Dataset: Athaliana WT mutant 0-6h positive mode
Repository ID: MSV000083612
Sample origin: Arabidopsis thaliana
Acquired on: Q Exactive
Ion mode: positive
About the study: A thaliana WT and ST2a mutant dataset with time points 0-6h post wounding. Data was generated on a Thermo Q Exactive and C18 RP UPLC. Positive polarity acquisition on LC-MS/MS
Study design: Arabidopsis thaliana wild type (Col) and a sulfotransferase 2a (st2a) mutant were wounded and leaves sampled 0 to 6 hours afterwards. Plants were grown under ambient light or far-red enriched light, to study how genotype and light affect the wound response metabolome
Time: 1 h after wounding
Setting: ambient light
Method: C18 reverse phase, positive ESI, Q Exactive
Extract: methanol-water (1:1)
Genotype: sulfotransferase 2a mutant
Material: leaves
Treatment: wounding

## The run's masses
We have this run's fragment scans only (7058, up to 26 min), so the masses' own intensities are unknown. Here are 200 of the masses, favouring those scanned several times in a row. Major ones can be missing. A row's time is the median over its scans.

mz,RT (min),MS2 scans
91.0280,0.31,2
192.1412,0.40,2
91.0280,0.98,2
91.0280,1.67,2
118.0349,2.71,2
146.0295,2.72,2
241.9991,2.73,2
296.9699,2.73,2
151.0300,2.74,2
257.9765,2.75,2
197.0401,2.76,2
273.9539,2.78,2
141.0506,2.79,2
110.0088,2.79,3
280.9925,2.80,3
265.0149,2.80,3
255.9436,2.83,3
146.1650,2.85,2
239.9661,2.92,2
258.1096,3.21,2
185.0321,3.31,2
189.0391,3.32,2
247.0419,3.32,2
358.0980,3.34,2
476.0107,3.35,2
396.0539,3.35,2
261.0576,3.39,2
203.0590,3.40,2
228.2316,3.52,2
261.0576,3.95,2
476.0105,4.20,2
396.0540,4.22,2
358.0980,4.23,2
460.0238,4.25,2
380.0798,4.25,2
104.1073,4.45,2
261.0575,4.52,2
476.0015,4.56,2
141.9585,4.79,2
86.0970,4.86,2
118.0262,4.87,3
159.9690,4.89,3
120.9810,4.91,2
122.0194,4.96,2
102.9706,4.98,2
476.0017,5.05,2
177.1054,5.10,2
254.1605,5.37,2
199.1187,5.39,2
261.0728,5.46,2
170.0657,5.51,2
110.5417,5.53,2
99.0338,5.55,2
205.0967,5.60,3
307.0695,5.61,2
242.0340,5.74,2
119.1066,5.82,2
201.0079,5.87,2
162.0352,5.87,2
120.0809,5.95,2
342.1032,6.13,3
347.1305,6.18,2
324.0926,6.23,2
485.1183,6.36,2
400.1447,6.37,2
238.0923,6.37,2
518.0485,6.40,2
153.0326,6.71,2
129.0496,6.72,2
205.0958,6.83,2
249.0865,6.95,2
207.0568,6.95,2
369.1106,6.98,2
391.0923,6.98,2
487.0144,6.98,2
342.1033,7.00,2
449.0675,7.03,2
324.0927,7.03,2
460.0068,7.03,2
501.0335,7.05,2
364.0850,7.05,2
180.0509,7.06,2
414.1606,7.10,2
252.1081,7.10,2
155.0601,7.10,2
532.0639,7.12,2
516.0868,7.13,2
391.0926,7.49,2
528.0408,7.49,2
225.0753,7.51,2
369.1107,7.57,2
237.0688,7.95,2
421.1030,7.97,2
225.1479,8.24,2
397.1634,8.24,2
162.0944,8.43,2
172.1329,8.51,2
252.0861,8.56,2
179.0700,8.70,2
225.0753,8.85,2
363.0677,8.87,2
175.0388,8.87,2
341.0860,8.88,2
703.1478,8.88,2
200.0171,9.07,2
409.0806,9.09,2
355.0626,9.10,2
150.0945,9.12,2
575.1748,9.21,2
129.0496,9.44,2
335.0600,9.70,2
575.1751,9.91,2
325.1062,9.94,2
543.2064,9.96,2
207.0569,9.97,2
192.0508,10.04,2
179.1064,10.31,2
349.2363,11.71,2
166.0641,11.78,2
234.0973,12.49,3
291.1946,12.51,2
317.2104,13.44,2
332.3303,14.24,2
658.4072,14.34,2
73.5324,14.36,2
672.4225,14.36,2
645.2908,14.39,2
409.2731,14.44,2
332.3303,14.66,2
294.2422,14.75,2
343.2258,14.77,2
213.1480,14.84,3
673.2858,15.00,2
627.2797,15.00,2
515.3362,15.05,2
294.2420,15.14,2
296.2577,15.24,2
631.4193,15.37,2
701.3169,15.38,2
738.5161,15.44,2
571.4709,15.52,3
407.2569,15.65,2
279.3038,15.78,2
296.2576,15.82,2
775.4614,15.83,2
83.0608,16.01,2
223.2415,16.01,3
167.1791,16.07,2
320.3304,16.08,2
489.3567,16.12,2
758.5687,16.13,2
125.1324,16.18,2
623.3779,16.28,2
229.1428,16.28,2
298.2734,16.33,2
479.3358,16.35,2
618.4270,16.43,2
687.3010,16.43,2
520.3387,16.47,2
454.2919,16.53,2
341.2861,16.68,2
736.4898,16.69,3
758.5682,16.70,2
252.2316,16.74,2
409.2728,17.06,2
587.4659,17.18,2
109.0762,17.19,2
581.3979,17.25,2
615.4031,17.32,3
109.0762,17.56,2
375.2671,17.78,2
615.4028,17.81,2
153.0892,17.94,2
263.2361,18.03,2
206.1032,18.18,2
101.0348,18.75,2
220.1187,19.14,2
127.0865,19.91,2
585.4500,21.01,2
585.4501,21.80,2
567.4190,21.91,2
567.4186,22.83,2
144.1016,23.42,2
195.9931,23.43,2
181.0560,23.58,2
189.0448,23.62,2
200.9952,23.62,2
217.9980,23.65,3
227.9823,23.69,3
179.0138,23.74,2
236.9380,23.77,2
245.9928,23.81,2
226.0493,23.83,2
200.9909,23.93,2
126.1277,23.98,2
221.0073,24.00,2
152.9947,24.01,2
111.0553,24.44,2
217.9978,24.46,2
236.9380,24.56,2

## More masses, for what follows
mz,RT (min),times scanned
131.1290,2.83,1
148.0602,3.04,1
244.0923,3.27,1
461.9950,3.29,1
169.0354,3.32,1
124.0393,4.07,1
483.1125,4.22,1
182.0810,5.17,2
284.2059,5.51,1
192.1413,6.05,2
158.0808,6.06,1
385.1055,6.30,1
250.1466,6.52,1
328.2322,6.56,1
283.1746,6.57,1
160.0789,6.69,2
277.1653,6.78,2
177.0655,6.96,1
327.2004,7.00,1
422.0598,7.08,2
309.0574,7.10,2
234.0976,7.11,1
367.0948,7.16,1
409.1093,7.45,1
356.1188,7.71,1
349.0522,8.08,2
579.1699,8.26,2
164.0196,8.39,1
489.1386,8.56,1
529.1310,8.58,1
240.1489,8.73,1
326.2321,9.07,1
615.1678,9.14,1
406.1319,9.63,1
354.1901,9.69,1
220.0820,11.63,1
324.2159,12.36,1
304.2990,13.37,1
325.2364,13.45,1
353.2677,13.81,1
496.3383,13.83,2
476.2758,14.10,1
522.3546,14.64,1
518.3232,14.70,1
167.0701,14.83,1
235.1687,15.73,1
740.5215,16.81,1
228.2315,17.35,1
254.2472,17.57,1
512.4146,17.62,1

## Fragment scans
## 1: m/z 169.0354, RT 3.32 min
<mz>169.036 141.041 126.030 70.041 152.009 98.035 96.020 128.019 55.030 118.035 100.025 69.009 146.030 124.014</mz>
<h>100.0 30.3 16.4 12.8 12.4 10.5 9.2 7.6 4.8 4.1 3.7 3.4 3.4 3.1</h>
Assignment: Level 3: C5H4N4O3 | [M+H]+ | Uric acid or isomer | O=c1[nH]c(=O)c2[nH]c(=O)[nH]c2[nH]1.
Assigned peaks: 169.036 C5H5N4O3+ (precursor) | 141.041 C4H5N4O2+ loss of CO | 126.030 C4H4N3O2+ loss of HNCO | 124.014 C4H2N3O2+ loss of CH3NO | 98.035 C3H4N3O+ loss of C2HNO2 | 96.020 C3H2N3O+ loss of C2H3NO2 | 69.009 C2HN2O+ | 55.030 C2H3N2+

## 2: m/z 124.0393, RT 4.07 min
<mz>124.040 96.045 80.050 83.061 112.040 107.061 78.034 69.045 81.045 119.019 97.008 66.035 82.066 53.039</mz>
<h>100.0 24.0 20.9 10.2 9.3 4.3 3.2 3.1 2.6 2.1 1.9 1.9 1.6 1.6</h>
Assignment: [M+H]+ of C6H5NO2; best candidate, uncertain: nicotinic acid, O=C(O)c1cccnc1.
Assigned peaks: 124.040 C6H6NO2+ (precursor) | 96.045 C5H6NO+ loss of CO | 80.050 C5H6N+ loss of CO2 | 78.034 C5H4N+ loss of CH2O2 | 66.035 C4H4N+ loss of C2H2O2 | 53.039 C4H5+ loss of C2HNO2
Candidates for C6H5NO2 [M+H]+, with the chance of each: nicotinic acid, O=C(O)c1cccnc1, p=0.61 | Isonicotinic acid, O=C(O)c1ccncc1, p=0.07 | 1,4-dihydrofuro[3,4-b]pyrrol-6-one, O=C1OCc2cc[nH]c21, p=0.03 | not listed, p=0.29

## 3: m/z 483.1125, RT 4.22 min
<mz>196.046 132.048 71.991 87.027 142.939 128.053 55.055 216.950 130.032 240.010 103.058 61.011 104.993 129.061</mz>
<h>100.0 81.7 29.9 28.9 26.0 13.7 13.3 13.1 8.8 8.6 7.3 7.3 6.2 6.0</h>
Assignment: Tentatively (Methylsulfinyl)hexyl glucosinolate, C[S+]([O-])CCCCCCC(=NOS(=O)(=O)O)SC1OC(CO)C(O)C(O)C1O or a related isomer (C14H27NO10S3, [M+NH4]+). Class: Organooxygen compounds.
Assigned peaks: 132.048 C5H10NOS+ | 130.032 C5H8NOS+ | 128.053 C6H10NS+ | 103.058 C5H11S+ | 87.027 C4H7S+ | 71.991 C2H2NS+ | 61.011 C2H5S+ | 55.055 C4H7+
Candidates for C14H27NO10S3 [M+NH4]+, with the chance of each: (Methylsulfinyl)hexyl glucosinolate, C[S+]([O-])CCCCCCC(=NOS(=O)(=O)O)SC1OC(CO)C(O)C(O)C1O, p=0.21 | not listed, p=0.79

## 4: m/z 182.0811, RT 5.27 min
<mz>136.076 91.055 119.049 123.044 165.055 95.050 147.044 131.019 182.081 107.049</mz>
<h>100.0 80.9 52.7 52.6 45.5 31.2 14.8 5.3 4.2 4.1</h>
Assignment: C9H11NO3, seen as [M+H]+. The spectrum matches Tyrosine, NC(Cc1ccc(O)cc1)C(=O)O (MSI level 2).
Assigned peaks: 182.081 C9H12NO3+ (precursor) | 165.055 C9H9O3+ loss of NH3 | 147.044 C9H7O2+ loss of H2O + NH3 | 136.076 C8H10NO+ loss of CH2O2 | 123.044 C7H7O2+ loss of C2H5NO | 119.049 C8H7O+ loss of CH5NO2 | 107.049 C7H7O+ loss of C2H5NO2 | 95.050 C6H7O+ loss of C3H5NO2 | 91.055 C7H7+ loss of C2H5NO3

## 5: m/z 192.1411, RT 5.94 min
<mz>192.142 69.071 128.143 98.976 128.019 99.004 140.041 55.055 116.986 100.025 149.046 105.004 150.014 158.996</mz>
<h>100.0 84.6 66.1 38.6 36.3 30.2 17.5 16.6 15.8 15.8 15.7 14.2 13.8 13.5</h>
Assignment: Tentatively 8-aminooctyl-methyl-oxidosulfanium, C[S+]([O-])CCCCCCCCN or a related isomer (C9H21NOS, [M+H]+).

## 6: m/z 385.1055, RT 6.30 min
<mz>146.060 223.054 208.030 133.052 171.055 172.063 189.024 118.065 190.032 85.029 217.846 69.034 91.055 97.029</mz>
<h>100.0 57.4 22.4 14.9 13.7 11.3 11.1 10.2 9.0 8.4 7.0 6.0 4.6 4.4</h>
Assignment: Tentatively OCC1OC(SC(Cc2c[nH]c3cccc(O)c23)=NO)C(O)C(O)C1O or a related isomer (C16H20N2O7S, [M+H]+).
Assigned peaks: 223.054 C10H11N2O2S+ | 208.030 C9H8N2O2S+• | 190.032 C10H8NOS+ | 189.024 C10H7NOS+• | 172.063 C10H8N2O+• | 171.055 C10H7N2O+ | 146.060 C9H8NO+ | 133.052 C8H7NO+• | 118.065 C8H8N+ | 97.029 C5H5O2+ | 91.055 C7H7+ | 85.029 C4H5O2+ | 69.034 C4H5O+
Candidates for C16H20N2O7S [M+H]+, with the chance of each: OCC1OC(SC(Cc2c[nH]c3cccc(O)c23)=NO)C(O)C(O)C1O, p=0.41 | OCC1OC(SC(Cc2c[nH]c3ccc(O)cc23)=NO)C(O)C(O)C1O (in silico), p=0.06 | not listed, p=0.53

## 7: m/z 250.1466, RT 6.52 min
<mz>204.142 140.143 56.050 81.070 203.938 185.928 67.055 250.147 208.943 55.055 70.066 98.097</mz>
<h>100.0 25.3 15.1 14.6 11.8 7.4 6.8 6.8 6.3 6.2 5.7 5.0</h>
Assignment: Tentatively (9-amino-9-carboxynonyl)-methyl-oxidosulfanium, C[S+]([O-])CCCCCCCCC(N)C(=O)O or a related isomer (C11H23NO3S, [M+H]+).
Assigned peaks: 250.147 C11H24NO3S+ (precursor) | 204.142 C10H22NOS+ loss of CH2O2 | 140.143 C9H18N+ | 98.097 C6H12N+ | 81.070 C6H9+ | 70.066 C4H8N+ | 67.055 C5H7+ | 56.050 C3H6N+ | 55.055 C4H7+
Candidates for C11H23NO3S [M+H]+, with the chance of each: (9-amino-9-carboxynonyl)-methyl-oxidosulfanium, C[S+]([O-])CCCCCCCCC(N)C(=O)O, p=0.40 | not listed, p=0.60

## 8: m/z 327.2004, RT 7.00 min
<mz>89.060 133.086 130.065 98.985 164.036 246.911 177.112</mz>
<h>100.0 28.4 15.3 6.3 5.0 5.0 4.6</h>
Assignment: [M+H]+ of C14H30O8: heptaethylene glycol, OCCOCCOCCOCCOCCOCCOCCO. Class: Organooxygen compounds.
Assigned peaks: 177.112 C8H17O4+ from *CCOCCOCCOCCO | 133.086 C6H13O3+ from *CCOCCOCCO | 89.060 C4H9O2+ from *CCOCCO
Candidates for C14H30O8 [M+H]+, with the chance of each: heptaethylene glycol, OCCOCCOCCOCCOCCOCCOCCO, p=0.94 | not listed, p=0.06

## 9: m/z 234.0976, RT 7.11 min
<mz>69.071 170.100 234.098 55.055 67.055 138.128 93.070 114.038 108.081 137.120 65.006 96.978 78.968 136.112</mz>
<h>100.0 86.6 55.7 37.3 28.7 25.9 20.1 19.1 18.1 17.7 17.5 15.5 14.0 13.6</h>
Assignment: Likely 1-isothiocyanato-8-methanesulfinyloctane, C[S+]([O-])CCCCCCCCN=C=S or a close isomer (C10H19NOS2, [M+H]+).
Assigned peaks: 234.098 C10H20NOS2+ (precursor) | 170.100 C9H16NS+ loss of CH4OS | 138.128 C9H16N+ loss of CH4OS2 | 136.112 C9H14N+ | 114.038 C5H8NS+ | 108.081 C7H10N+ | 96.978 CH5OS2+ | 93.070 C7H9+ | 78.968 CH3S2+ | 69.071 C5H9+ | 67.055 C5H7+ | 65.006 CH5OS+ | 55.055 C4H7+
Candidates for C10H19NOS2 [M+H]+, with the chance of each: 1-isothiocyanato-8-methanesulfinyloctane, C[S+]([O-])CCCCCCCCN=C=S, p=0.33 | not listed, p=0.67

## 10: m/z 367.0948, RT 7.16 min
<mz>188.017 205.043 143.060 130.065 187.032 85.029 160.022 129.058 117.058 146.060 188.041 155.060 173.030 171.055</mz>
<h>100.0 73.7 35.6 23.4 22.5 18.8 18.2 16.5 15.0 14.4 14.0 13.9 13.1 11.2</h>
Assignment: Tentatively OCC1OC(SC(=NO)c2cnc3ccccc3c2)C(O)C(O)C1O or a related isomer (C16H18N2O6S, [M+H]+).
Assigned peaks: 205.043 C10H9N2OS+ | 188.041 C10H8N2S+• | 188.017 C10H6NOS+ | 187.032 C10H7N2S+ | 173.030 C10H7NS+• | 171.055 C10H7N2O+ | 160.022 C9H6NS+ | 155.060 C10H7N2+ | 146.060 C9H8NO+ | 143.060 C9H7N2+ | 130.065 C9H8N+ | 129.058 C9H7N+• | 117.058 C8H7N+• | 85.029 C4H5O2+
Candidates for C16H18N2O6S [M+H]+, with the chance of each: OCC1OC(SC(=NO)c2cnc3ccccc3c2)C(O)C(O)C1O, p=0.26 | not listed, p=0.74

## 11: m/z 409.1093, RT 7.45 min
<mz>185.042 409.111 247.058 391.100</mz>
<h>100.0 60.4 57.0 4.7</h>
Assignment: Tentatively Sinapoylhexoside, COc1cc(C=CC(=O)OC2OC(CO)C(O)C(O)C2O)cc(OC)c1O or a related isomer (C17H22O10, [M+Na]+).
Assigned peaks: 409.111 C17H22NaO10+ (precursor) | 391.100 C17H20NaO9+ loss of H2O | 247.058 C11H12NaO5+ | 185.042 C6H10NaO5+
Candidates for C17H22O10 [M+Na]+, with the chance of each: Sinapoylhexoside, COc1cc(C=CC(=O)OC2OC(CO)C(O)C(O)C2O)cc(OC)c1O, p=0.06 | Sinapic acid O-glucoside, COc1cc(C=CC(=O)O)cc(OC)c1OC1OC(CO)C(O)C(O)C1O, p=0.06 | not listed, p=0.88

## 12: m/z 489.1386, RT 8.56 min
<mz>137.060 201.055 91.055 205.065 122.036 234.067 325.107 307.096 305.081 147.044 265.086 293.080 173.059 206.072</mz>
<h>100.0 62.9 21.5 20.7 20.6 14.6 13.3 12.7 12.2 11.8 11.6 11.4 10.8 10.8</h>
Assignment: Tentatively COc1cc(C2Oc3c(OC)cc(C=CC(=O)OC(CC(=O)O)C(=O)O)cc3C2CO)ccc1O or a related isomer (C24H24O11, [M+H]+). Class: 2-arylbenzofuran flavonoids.
Assigned peaks: 325.107 C19H17O5+ | 307.096 C19H15O4+ | 305.081 C19H13O4+ | 265.086 C17H13O3+ | 234.067 C16H10O2+• | 206.072 C15H10O+• | 205.065 C15H9O+ | 201.055 C12H9O3+ | 173.059 C11H9O2+ | 147.044 C9H7O2+ | 137.060 C8H9O2+ | 122.036 C7H6O2+• | 91.055 C7H7+
Candidates for C24H24O11 [M+H]+, with the chance of each: COc1cc(C2Oc3c(OC)cc(C=CC(=O)OC(CC(=O)O)C(=O)O)cc3C2CO)ccc1O, p=0.42 | not listed, p=0.58

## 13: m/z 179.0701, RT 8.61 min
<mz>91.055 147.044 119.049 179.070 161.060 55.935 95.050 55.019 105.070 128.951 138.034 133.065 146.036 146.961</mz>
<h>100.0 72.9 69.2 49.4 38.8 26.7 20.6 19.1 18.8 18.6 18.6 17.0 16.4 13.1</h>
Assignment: [M+H]+ of C10H10O3. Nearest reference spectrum Coniferyl aldehyde, COc1cc(C=CC=O)ccc1O; the fit is partial, so an isomer is as likely.
Assigned peaks: 179.070 C10H11O3+ (precursor) | 161.060 C10H9O2+ loss of H2O | 147.044 C9H7O2+ loss of CH4O | 146.036 C9H6O2+• | 133.065 C9H9O+ loss of CH2O2 | 119.049 C8H7O+ loss of C2H4O2 | 105.070 C8H9+ loss of C2H2O3 | 95.050 C6H7O+ loss of C4H4O2 | 91.055 C7H7+ loss of C3H4O3

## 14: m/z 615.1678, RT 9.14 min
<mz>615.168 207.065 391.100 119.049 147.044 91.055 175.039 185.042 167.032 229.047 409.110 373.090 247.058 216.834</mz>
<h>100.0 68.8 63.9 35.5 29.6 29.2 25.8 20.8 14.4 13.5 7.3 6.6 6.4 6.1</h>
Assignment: Tentatively COc1cc(C=CC(=O)OC2OC(CO)C(O)C(OC(=O)C=Cc3cc(OC)c(O)c(OC)c3)C2O)cc(OC)c1O or a related isomer (C28H32O14, [M+Na]+). Class: Cinnamic acids and derivatives.
Assigned peaks: 615.168 C28H32NaO14+ (precursor) | 409.110 C17H22NaO10+ | 391.100 C17H20NaO9+ | 373.090 C17H18NaO8+ | 247.058 C11H12NaO5+ | 229.047 C11H10NaO4+ | 207.065 C11H11O4+ | 185.042 C6H10NaO5+ | 175.039 C10H7O3+ | 167.032 C6H8NaO4+ | 147.044 C9H7O2+ | 119.049 C8H7O+ | 91.055 C7H7+

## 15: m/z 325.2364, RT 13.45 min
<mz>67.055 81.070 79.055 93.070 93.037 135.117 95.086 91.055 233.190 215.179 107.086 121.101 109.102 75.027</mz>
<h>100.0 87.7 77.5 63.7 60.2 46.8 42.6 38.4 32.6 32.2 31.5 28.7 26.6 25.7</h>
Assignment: Likely the lipid MG 16:3 (C19H32O4, [M+H]+).
Assigned peaks: 233.190 C16H25O+ loss of C3H8O3 | 215.179 C16H23+ | 135.117 C10H15+ | 121.101 C9H13+ | 109.102 C8H13+ | 107.086 C8H11+ | 95.086 C7H11+ | 93.070 C7H9+ | 91.055 C7H7+ | 81.070 C6H9+ | 79.055 C6H7+ | 67.055 C5H7+

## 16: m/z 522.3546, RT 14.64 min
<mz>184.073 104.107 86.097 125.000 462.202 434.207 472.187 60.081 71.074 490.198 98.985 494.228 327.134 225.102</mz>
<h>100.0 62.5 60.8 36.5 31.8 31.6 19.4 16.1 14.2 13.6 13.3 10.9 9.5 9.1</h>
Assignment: Level 3: LPC 18:1 | C26H52NO7P | [M+H]+.
Assigned peaks: 184.073 C5H15NO4P+ | 125.000 C2H6O4P+ | 104.107 C5H14NO+ | 98.985 H4O4P+ | 86.097 C5H12N+ | 60.081 C3H10N+

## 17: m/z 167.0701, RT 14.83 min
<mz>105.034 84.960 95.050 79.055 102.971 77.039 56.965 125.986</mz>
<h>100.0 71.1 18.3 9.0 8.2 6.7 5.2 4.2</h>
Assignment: Likely 2-Hydroxyethyl benzoate, O=C(OCCO)c1ccccc1 (C9H10O3, [M+H]+). Class: Benzene and substituted derivatives.
Assigned peaks: 105.034 C7H5O+ benzoyl | 95.050 C6H7O+ loss of C3H4O2 | 79.055 C6H7+ from *c1ccccc1 | 77.039 C6H5+ phenyl
Candidates for C9H10O3 [M+H]+, with the chance of each: 2-Hydroxyethyl benzoate, O=C(OCCO)c1ccccc1, p=0.74 | not listed, p=0.26

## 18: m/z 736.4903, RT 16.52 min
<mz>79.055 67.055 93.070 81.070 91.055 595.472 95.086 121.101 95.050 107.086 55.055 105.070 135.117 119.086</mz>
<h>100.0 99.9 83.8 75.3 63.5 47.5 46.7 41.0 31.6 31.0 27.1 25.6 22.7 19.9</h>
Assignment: Fragments are those of a phosphatidylethanolamine. Mass fits PE 36:6, C41H70NO8P, as [M+H]+. Sum composition; the individual chains are not resolved.
Assigned peaks: 135.117 C10H15+ | 121.101 C9H13+ | 119.086 C9H11+ | 107.086 C8H11+ | 105.070 C8H9+ | 95.086 C7H11+ | 95.050 C6H7O+ | 93.070 C7H9+ | 91.055 C7H7+ | 81.070 C6H9+ | 79.055 C6H7+ | 67.055 C5H7+ | 55.055 C4H7+

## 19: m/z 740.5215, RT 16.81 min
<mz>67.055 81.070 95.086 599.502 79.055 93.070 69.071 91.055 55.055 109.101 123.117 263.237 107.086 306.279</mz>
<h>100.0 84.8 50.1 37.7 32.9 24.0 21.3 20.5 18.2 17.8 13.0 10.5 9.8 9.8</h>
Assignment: Level 3: PE 36:4 | C41H74NO8P | [M+H]+.
Assigned peaks: 306.279 C20H36NO+ | 263.237 C18H31O+ | 123.117 C9H15+ | 109.101 C8H13+ | 107.086 C8H11+ | 95.086 C7H11+ | 93.070 C7H9+ | 91.055 C7H7+ | 81.070 C6H9+ | 79.055 C6H7+ | 69.071 C5H9+ | 67.055 C5H7+ | 55.055 C4H7+

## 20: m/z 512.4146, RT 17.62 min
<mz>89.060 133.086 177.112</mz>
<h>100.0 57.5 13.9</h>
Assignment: Tentatively Dodecylheptaglycol, CCCCCCCCCCCCOCCOCCOCCOCCOCCOCCOCCO or a related isomer (C26H54O8, [M+NH4]+). Class: Organooxygen compounds.
Assigned peaks: 177.112 C8H17O4+ | 133.086 C6H13O3+ | 89.060 C4H9O2+
Candidates for C26H54O8 [M+NH4]+, with the chance of each: Dodecylheptaglycol, CCCCCCCCCCCCOCCOCCOCCOCCOCCOCCOCCO, p=0.34 | not listed, p=0.66

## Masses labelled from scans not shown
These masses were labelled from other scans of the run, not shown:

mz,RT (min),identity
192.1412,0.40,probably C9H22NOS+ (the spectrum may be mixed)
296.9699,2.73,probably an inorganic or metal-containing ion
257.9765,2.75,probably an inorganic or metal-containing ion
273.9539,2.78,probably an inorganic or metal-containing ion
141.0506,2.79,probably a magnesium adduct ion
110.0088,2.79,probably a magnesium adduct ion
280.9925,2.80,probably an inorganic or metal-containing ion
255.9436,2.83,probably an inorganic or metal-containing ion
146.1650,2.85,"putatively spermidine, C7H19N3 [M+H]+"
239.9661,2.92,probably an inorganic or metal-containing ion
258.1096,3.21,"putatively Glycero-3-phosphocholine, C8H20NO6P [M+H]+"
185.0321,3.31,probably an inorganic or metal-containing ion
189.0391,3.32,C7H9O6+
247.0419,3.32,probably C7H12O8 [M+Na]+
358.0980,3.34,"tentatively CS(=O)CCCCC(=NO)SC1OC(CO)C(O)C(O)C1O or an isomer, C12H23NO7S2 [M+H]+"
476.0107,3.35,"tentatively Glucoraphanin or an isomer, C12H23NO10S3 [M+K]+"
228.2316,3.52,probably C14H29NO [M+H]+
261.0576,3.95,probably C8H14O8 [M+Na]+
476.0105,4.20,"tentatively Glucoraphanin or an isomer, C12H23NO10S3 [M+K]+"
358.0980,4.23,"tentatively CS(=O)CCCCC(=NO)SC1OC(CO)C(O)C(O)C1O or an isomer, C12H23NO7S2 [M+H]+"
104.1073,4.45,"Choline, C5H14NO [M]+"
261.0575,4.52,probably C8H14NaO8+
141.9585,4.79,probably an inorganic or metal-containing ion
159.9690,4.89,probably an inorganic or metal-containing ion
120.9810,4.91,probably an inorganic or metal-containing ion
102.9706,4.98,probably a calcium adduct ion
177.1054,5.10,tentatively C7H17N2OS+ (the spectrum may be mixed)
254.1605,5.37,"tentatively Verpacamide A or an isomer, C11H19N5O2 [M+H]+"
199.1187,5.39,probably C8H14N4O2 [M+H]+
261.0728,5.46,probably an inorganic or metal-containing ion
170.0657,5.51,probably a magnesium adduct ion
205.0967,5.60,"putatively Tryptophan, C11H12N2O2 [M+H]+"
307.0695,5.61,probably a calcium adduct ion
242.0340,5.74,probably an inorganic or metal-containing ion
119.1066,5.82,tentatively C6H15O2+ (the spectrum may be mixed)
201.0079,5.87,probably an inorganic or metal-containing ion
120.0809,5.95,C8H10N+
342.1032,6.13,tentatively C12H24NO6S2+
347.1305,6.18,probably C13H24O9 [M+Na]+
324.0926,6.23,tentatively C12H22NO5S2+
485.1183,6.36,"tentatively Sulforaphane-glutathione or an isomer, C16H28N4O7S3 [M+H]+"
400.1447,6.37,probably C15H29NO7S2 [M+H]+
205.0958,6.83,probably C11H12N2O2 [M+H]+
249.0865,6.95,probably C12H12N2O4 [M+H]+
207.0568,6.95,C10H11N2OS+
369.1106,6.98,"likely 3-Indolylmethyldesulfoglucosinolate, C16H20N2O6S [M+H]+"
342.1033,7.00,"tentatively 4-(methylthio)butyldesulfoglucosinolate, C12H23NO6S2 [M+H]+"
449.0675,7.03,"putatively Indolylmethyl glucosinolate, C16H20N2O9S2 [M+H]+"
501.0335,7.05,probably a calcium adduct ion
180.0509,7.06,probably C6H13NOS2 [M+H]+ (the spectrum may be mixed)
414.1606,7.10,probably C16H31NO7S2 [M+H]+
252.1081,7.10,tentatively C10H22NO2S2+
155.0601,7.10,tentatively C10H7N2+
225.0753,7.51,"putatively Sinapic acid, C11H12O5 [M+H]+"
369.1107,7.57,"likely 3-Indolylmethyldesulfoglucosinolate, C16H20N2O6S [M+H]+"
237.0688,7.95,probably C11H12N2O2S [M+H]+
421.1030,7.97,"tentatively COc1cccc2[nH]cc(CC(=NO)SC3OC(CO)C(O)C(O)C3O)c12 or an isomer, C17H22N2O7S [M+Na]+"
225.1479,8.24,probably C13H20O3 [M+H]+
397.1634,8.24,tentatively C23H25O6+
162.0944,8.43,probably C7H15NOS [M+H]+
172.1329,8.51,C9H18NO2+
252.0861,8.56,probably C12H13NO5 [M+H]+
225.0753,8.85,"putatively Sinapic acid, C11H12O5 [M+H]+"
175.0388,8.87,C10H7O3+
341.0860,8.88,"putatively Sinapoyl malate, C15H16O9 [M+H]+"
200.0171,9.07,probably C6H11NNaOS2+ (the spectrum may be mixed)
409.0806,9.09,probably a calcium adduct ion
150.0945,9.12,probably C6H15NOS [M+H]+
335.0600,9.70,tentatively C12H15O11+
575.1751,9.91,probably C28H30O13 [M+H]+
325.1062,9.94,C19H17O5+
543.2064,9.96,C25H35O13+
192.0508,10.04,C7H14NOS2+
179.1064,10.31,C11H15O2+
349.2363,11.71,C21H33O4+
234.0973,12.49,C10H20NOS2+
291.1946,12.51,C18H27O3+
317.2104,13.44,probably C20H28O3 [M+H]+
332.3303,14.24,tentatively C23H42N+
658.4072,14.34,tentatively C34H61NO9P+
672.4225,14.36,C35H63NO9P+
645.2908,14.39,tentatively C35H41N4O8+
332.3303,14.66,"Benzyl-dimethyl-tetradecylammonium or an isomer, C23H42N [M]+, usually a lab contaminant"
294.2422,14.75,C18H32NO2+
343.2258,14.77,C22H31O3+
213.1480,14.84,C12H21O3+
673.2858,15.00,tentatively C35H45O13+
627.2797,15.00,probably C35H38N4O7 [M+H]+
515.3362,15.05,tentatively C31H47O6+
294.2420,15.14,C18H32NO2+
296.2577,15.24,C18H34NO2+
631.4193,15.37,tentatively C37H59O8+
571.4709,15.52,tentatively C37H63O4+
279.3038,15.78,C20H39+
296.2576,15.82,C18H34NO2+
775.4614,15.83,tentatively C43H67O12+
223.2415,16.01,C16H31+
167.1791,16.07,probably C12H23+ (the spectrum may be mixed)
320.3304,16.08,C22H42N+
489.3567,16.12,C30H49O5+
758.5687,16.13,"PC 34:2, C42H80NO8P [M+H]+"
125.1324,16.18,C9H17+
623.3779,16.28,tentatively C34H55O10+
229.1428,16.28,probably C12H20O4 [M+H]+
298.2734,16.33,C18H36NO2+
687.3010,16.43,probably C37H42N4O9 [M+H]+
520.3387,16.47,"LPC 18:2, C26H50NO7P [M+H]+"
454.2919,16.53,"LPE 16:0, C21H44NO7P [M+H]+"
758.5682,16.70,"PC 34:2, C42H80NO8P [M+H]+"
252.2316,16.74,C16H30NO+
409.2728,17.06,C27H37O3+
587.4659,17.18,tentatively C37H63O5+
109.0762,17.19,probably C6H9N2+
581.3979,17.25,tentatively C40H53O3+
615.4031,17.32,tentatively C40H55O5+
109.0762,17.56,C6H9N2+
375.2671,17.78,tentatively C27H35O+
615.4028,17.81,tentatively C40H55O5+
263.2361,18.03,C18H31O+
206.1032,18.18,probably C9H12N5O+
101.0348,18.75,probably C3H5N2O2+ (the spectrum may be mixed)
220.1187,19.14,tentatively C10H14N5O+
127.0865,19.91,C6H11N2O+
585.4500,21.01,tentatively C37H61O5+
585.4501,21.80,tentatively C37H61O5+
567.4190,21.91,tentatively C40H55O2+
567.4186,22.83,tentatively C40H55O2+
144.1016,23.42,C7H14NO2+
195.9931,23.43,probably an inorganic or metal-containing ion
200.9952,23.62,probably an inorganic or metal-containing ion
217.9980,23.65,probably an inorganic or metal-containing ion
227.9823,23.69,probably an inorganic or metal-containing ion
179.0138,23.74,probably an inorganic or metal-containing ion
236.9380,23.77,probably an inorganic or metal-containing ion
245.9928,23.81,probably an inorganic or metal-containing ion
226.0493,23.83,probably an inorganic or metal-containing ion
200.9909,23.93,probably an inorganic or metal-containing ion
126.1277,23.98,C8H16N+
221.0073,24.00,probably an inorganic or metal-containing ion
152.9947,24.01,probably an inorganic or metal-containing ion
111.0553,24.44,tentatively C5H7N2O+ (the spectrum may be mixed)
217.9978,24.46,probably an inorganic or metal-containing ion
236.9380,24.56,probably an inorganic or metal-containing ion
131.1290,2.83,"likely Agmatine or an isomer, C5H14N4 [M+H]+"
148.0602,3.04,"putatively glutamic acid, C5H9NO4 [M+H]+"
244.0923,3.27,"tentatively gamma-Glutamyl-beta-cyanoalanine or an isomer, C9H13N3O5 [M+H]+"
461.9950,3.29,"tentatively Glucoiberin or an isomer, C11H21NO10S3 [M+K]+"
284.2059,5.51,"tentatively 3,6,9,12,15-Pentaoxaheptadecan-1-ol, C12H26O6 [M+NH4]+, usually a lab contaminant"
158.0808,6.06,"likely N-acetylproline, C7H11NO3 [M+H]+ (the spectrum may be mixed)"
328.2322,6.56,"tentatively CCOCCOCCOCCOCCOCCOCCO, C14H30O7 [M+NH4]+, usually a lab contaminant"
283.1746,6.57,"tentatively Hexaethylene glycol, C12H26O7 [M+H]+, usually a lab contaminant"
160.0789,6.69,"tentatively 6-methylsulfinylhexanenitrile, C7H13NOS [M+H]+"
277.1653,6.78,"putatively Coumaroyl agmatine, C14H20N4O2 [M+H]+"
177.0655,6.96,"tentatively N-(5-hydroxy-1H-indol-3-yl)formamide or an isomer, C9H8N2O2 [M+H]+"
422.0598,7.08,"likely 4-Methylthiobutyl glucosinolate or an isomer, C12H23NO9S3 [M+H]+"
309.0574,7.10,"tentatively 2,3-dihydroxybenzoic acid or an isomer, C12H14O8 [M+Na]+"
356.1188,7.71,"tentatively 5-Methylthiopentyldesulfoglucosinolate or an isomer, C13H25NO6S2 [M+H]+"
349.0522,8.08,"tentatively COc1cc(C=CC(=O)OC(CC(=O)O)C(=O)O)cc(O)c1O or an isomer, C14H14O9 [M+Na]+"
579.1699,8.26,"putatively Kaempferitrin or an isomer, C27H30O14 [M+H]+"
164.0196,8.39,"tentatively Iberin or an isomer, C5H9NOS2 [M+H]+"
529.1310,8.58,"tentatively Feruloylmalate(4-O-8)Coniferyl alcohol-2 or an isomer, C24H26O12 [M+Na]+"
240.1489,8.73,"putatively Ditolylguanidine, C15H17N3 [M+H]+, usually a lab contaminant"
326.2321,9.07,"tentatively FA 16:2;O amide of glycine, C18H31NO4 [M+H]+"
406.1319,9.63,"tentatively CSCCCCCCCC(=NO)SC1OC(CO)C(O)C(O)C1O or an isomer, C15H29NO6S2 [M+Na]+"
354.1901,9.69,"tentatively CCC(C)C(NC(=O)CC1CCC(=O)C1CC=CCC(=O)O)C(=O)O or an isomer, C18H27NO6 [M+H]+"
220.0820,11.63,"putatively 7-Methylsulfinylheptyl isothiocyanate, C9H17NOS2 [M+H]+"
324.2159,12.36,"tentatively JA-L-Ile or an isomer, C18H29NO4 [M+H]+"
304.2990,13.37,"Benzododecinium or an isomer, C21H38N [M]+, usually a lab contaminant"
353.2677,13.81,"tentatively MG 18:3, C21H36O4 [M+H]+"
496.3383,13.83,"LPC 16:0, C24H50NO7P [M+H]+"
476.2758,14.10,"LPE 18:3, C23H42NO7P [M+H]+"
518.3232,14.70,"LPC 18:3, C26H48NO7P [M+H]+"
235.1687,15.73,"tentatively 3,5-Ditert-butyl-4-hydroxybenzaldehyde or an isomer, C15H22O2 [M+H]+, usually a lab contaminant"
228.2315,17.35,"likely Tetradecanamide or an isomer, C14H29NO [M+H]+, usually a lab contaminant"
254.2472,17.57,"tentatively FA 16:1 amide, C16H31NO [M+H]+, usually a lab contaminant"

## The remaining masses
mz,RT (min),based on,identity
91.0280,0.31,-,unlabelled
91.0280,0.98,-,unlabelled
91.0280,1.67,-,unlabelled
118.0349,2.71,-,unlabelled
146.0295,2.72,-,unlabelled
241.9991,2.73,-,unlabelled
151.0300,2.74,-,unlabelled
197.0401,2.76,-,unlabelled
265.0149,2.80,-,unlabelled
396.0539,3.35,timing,probably [M+K]+ of the molecule that gives 358.0980 (tentatively CS(=O)CCCCC(=NO)SC1OC(CO)C(O)C(O)C1O or an isomer)
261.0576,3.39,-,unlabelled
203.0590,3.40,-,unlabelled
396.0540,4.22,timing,probably [M+K]+ of the molecule that gives 358.0980 (tentatively CS(=O)CCCCC(=NO)SC1OC(CO)C(O)C(O)C1O or an isomer)
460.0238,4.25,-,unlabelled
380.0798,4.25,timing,probably [M+Na]+ of the molecule that gives 358.0980 (tentatively CS(=O)CCCCC(=NO)SC1OC(CO)C(O)C(O)C1O or an isomer)
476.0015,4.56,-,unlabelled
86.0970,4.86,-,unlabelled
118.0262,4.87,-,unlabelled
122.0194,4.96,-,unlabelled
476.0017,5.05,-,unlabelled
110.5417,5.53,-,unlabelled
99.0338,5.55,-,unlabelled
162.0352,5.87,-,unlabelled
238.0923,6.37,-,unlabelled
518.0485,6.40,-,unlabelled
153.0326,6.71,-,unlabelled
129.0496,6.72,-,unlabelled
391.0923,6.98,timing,probably [M+Na]+ of the molecule that gives 369.1106 (likely 3-Indolylmethyldesulfoglucosinolate)
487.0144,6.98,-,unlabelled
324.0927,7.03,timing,probably [M+H-H2O]+ of the molecule that gives 342.1033 (tentatively 4-(methylthio)butyldesulfoglucosinolate)
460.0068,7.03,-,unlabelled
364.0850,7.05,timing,probably [M+Na]+ of the molecule that gives 342.1033 (tentatively 4-(methylthio)butyldesulfoglucosinolate)
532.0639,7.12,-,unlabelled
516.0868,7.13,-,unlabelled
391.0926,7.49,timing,probably [M+Na]+ of the molecule that gives 369.1107 (likely 3-Indolylmethyldesulfoglucosinolate)
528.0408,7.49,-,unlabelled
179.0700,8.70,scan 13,"tentatively Coniferyl aldehyde or an isomer, C10H10O3 [M+H]+"
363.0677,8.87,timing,probably [M+Na]+ of the molecule that gives 341.0860 (putatively Sinapoyl malate)
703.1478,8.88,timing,probably [2M+Na]+ of the molecule that gives 341.0860 (putatively Sinapoyl malate)
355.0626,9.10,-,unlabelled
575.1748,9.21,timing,probably [M+H-H2O]+ of the molecule that gives 615.1678 (C28H32O14)
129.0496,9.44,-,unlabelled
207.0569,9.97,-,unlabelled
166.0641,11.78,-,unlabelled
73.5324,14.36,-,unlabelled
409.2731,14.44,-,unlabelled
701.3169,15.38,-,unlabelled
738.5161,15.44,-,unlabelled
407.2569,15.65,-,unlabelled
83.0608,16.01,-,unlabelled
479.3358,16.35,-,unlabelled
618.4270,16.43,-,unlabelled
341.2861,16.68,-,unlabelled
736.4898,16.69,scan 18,"PE 36:6, C41H70NO8P [M+H]+"
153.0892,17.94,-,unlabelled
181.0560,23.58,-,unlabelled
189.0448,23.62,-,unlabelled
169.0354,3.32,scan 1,"tentatively Uric acid or an isomer, C5H4N4O3 [M+H]+"
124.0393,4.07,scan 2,"tentatively nicotinic acid, C6H5NO2 [M+H]+"
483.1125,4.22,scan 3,"tentatively (Methylsulfinyl)hexyl glucosinolate or an isomer, C14H27NO10S3 [M+NH4]+"
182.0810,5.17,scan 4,"putatively Tyrosine, C9H11NO3 [M+H]+"
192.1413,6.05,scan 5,"tentatively 8-aminooctyl-methyl-oxidosulfanium or an isomer, C9H21NOS [M+H]+"
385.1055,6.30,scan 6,"tentatively OCC1OC(SC(Cc2c[nH]c3cccc(O)c23)=NO)C(O)C(O)C1O or an isomer, C16H20N2O7S [M+H]+"
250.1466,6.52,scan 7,"tentatively (9-amino-9-carboxynonyl)-methyl-oxidosulfanium or an isomer, C11H23NO3S [M+H]+"
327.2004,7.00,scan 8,"heptaethylene glycol, C14H30O8 [M+H]+, usually a lab contaminant"
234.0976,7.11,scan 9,"likely 1-isothiocyanato-8-methanesulfinyloctane or an isomer, C10H19NOS2 [M+H]+"
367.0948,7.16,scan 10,"tentatively OCC1OC(SC(=NO)c2cnc3ccccc3c2)C(O)C(O)C1O or an isomer, C16H18N2O6S [M+H]+"
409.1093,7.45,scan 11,"tentatively Sinapoylhexoside or an isomer, C17H22O10 [M+Na]+"
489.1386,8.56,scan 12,"tentatively COc1cc(C2Oc3c(OC)cc(C=CC(=O)OC(CC(=O)O)C(=O)O)cc3C2CO)ccc1O or an isomer, C24H24O11 [M+H]+"
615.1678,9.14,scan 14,"tentatively COc1cc(C=CC(=O)OC2OC(CO)C(O)C(OC(=O)C=Cc3cc(OC)c(O)c(OC)c3)C2O)cc(OC)c1O or an isomer, C28H32O14 [M+Na]+"
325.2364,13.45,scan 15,"likely MG 16:3, C19H32O4 [M+H]+"
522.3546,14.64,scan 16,"LPC 18:1, C26H52NO7P [M+H]+"
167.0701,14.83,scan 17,"likely 2-Hydroxyethyl benzoate, C9H10O3 [M+H]+, usually a lab contaminant"
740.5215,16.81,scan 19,"PE 36:4, C41H74NO8P [M+H]+"
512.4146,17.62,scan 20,"tentatively Dodecylheptaglycol or an isomer, C26H54O8 [M+NH4]+, usually a lab contaminant"

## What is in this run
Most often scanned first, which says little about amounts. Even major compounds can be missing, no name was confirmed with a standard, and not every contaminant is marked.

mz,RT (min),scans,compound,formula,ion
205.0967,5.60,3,putatively Tryptophan,C11H12N2O2,[M+H]+
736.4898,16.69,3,PE 36:6,C41H70NO8P,[M+H]+
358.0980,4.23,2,tentatively CS(=O)CCCCC(=NO)SC1OC(CO)C(O)C(O)C1O or an isomer,C12H23NO7S2,[M+H]+
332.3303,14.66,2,"Benzyl-dimethyl-tetradecylammonium or an isomer, usually a lab contaminant",C23H42N,[M]+
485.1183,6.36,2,tentatively Sulforaphane-glutathione or an isomer,C16H28N4O7S3,[M+H]+
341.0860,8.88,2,putatively Sinapoyl malate,C15H16O9,[M+H]+
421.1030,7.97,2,tentatively COc1cccc2[nH]cc(CC(=NO)SC3OC(CO)C(O)C(O)C3O)c12 or an isomer,C17H22N2O7S,[M+Na]+
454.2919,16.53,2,LPE 16:0,C21H44NO7P,[M+H]+
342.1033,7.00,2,tentatively 4-(methylthio)butyldesulfoglucosinolate,C12H23NO6S2,[M+H]+
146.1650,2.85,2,putatively spermidine,C7H19N3,[M+H]+
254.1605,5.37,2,tentatively Verpacamide A or an isomer,C11H19N5O2,[M+H]+
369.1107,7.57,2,likely 3-Indolylmethyldesulfoglucosinolate,C16H20N2O6S,[M+H]+
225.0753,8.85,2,putatively Sinapic acid,C11H12O5,[M+H]+
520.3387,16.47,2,LPC 18:2,C26H50NO7P,[M+H]+
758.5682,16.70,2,PC 34:2,C42H80NO8P,[M+H]+
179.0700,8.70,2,tentatively Coniferyl aldehyde or an isomer,C10H10O3,[M+H]+
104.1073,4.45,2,Choline,C5H14NO,[M]+
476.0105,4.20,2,tentatively Glucoraphanin or an isomer,C12H23NO10S3,[M+K]+
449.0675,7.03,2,putatively Indolylmethyl glucosinolate,C16H20N2O9S2,[M+H]+
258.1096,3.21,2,putatively Glycero-3-phosphocholine,C8H20NO6P,[M+H]+
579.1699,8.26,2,putatively Kaempferitrin or an isomer,C27H30O14,[M+H]+
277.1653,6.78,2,putatively Coumaroyl agmatine,C14H20N4O2,[M+H]+
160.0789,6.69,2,tentatively 6-methylsulfinylhexanenitrile,C7H13NOS,[M+H]+
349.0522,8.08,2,tentatively COc1cc(C=CC(=O)OC(CC(=O)O)C(=O)O)cc(O)c1O or an isomer,C14H14O9,[M+Na]+
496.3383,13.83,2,LPC 16:0,C24H50NO7P,[M+H]+
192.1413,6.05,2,tentatively 8-aminooctyl-methyl-oxidosulfanium or an isomer,C9H21NOS,[M+H]+
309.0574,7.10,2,"tentatively 2,3-dihydroxybenzoic acid or an isomer",C12H14O8,[M+Na]+
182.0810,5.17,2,putatively Tyrosine,C9H11NO3,[M+H]+
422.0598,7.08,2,likely 4-Methylthiobutyl glucosinolate or an isomer,C12H23NO9S3,[M+H]+
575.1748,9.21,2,tentatively COc1cc(C=CC(=O)OC2OC(CO)C(O)C(OC(=O)C=Cc3cc(OC)c(O)c(OC)c3)C2O)cc(OC)c1O or an isomer,C28H32O14,probably [M+H-H2O]+
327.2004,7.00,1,"heptaethylene glycol, usually a lab contaminant",C14H30O8,[M+H]+
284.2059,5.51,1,"tentatively 3,6,9,12,15-Pentaoxaheptadecan-1-ol, usually a lab contaminant",C12H26O6,[M+NH4]+
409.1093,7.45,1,tentatively Sinapoylhexoside or an isomer,C17H22O10,[M+Na]+
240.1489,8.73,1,"putatively Ditolylguanidine, usually a lab contaminant",C15H17N3,[M+H]+
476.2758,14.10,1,LPE 18:3,C23H42NO7P,[M+H]+
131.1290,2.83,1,likely Agmatine or an isomer,C5H14N4,[M+H]+
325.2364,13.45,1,likely MG 16:3,C19H32O4,[M+H]+
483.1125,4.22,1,tentatively (Methylsulfinyl)hexyl glucosinolate or an isomer,C14H27NO10S3,[M+NH4]+
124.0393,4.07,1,tentatively nicotinic acid,C6H5NO2,[M+H]+
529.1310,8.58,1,tentatively Feruloylmalate(4-O-8)Coniferyl alcohol-2 or an isomer,C24H26O12,[M+Na]+
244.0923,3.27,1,tentatively gamma-Glutamyl-beta-cyanoalanine or an isomer,C9H13N3O5,[M+H]+
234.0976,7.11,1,likely 1-isothiocyanato-8-methanesulfinyloctane or an isomer,C10H19NOS2,[M+H]+
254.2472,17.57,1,"tentatively FA 16:1 amide, usually a lab contaminant",C16H31NO,[M+H]+
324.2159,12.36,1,tentatively JA-L-Ile or an isomer,C18H29NO4,[M+H]+
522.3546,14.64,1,LPC 18:1,C26H52NO7P,[M+H]+
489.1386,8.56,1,tentatively COc1cc(C2Oc3c(OC)cc(C=CC(=O)OC(CC(=O)O)C(=O)O)cc3C2CO)ccc1O or an isomer,C24H24O11,[M+H]+
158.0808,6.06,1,likely N-acetylproline (the spectrum may be mixed),C7H11NO3,[M+H]+
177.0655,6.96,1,tentatively N-(5-hydroxy-1H-indol-3-yl)formamide or an isomer,C9H8N2O2,[M+H]+
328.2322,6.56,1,"tentatively CCOCCOCCOCCOCCOCCOCCO, usually a lab contaminant",C14H30O7,[M+NH4]+
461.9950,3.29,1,tentatively Glucoiberin or an isomer,C11H21NO10S3,[M+K]+
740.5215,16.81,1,PE 36:4,C41H74NO8P,[M+H]+
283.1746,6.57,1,"tentatively Hexaethylene glycol, usually a lab contaminant",C12H26O7,[M+H]+
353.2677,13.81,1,tentatively MG 18:3,C21H36O4,[M+H]+
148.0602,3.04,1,putatively glutamic acid,C5H9NO4,[M+H]+
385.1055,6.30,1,tentatively OCC1OC(SC(Cc2c[nH]c3cccc(O)c23)=NO)C(O)C(O)C1O or an isomer,C16H20N2O7S,[M+H]+
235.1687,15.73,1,"tentatively 3,5-Ditert-butyl-4-hydroxybenzaldehyde or an isomer, usually a lab contaminant",C15H22O2,[M+H]+
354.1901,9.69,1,tentatively CCC(C)C(NC(=O)CC1CCC(=O)C1CC=CCC(=O)O)C(=O)O or an isomer,C18H27NO6,[M+H]+
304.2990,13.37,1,"Benzododecinium or an isomer, usually a lab contaminant",C21H38N,[M]+
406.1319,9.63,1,tentatively CSCCCCCCCC(=NO)SC1OC(CO)C(O)C(O)C1O or an isomer,C15H29NO6S2,[M+Na]+
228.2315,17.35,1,"likely Tetradecanamide or an isomer, usually a lab contaminant",C14H29NO,[M+H]+
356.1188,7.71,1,tentatively 5-Methylthiopentyldesulfoglucosinolate or an isomer,C13H25NO6S2,[M+H]+
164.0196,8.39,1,tentatively Iberin or an isomer,C5H9NOS2,[M+H]+
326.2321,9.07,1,tentatively FA 16:2;O amide of glycine,C18H31NO4,[M+H]+
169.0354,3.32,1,tentatively Uric acid or an isomer,C5H4N4O3,[M+H]+
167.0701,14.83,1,"likely 2-Hydroxyethyl benzoate, usually a lab contaminant",C9H10O3,[M+H]+
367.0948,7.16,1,tentatively OCC1OC(SC(=NO)c2cnc3ccccc3c2)C(O)C(O)C1O or an isomer,C16H18N2O6S,[M+H]+
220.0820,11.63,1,putatively 7-Methylsulfinylheptyl isothiocyanate,C9H17NOS2,[M+H]+
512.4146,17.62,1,"tentatively Dodecylheptaglycol or an isomer, usually a lab contaminant",C26H54O8,[M+NH4]+
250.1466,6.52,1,tentatively (9-amino-9-carboxynonyl)-methyl-oxidosulfanium or an isomer,C11H23NO3S,[M+H]+
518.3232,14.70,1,LPC 18:3,C26H48NO7P,[M+H]+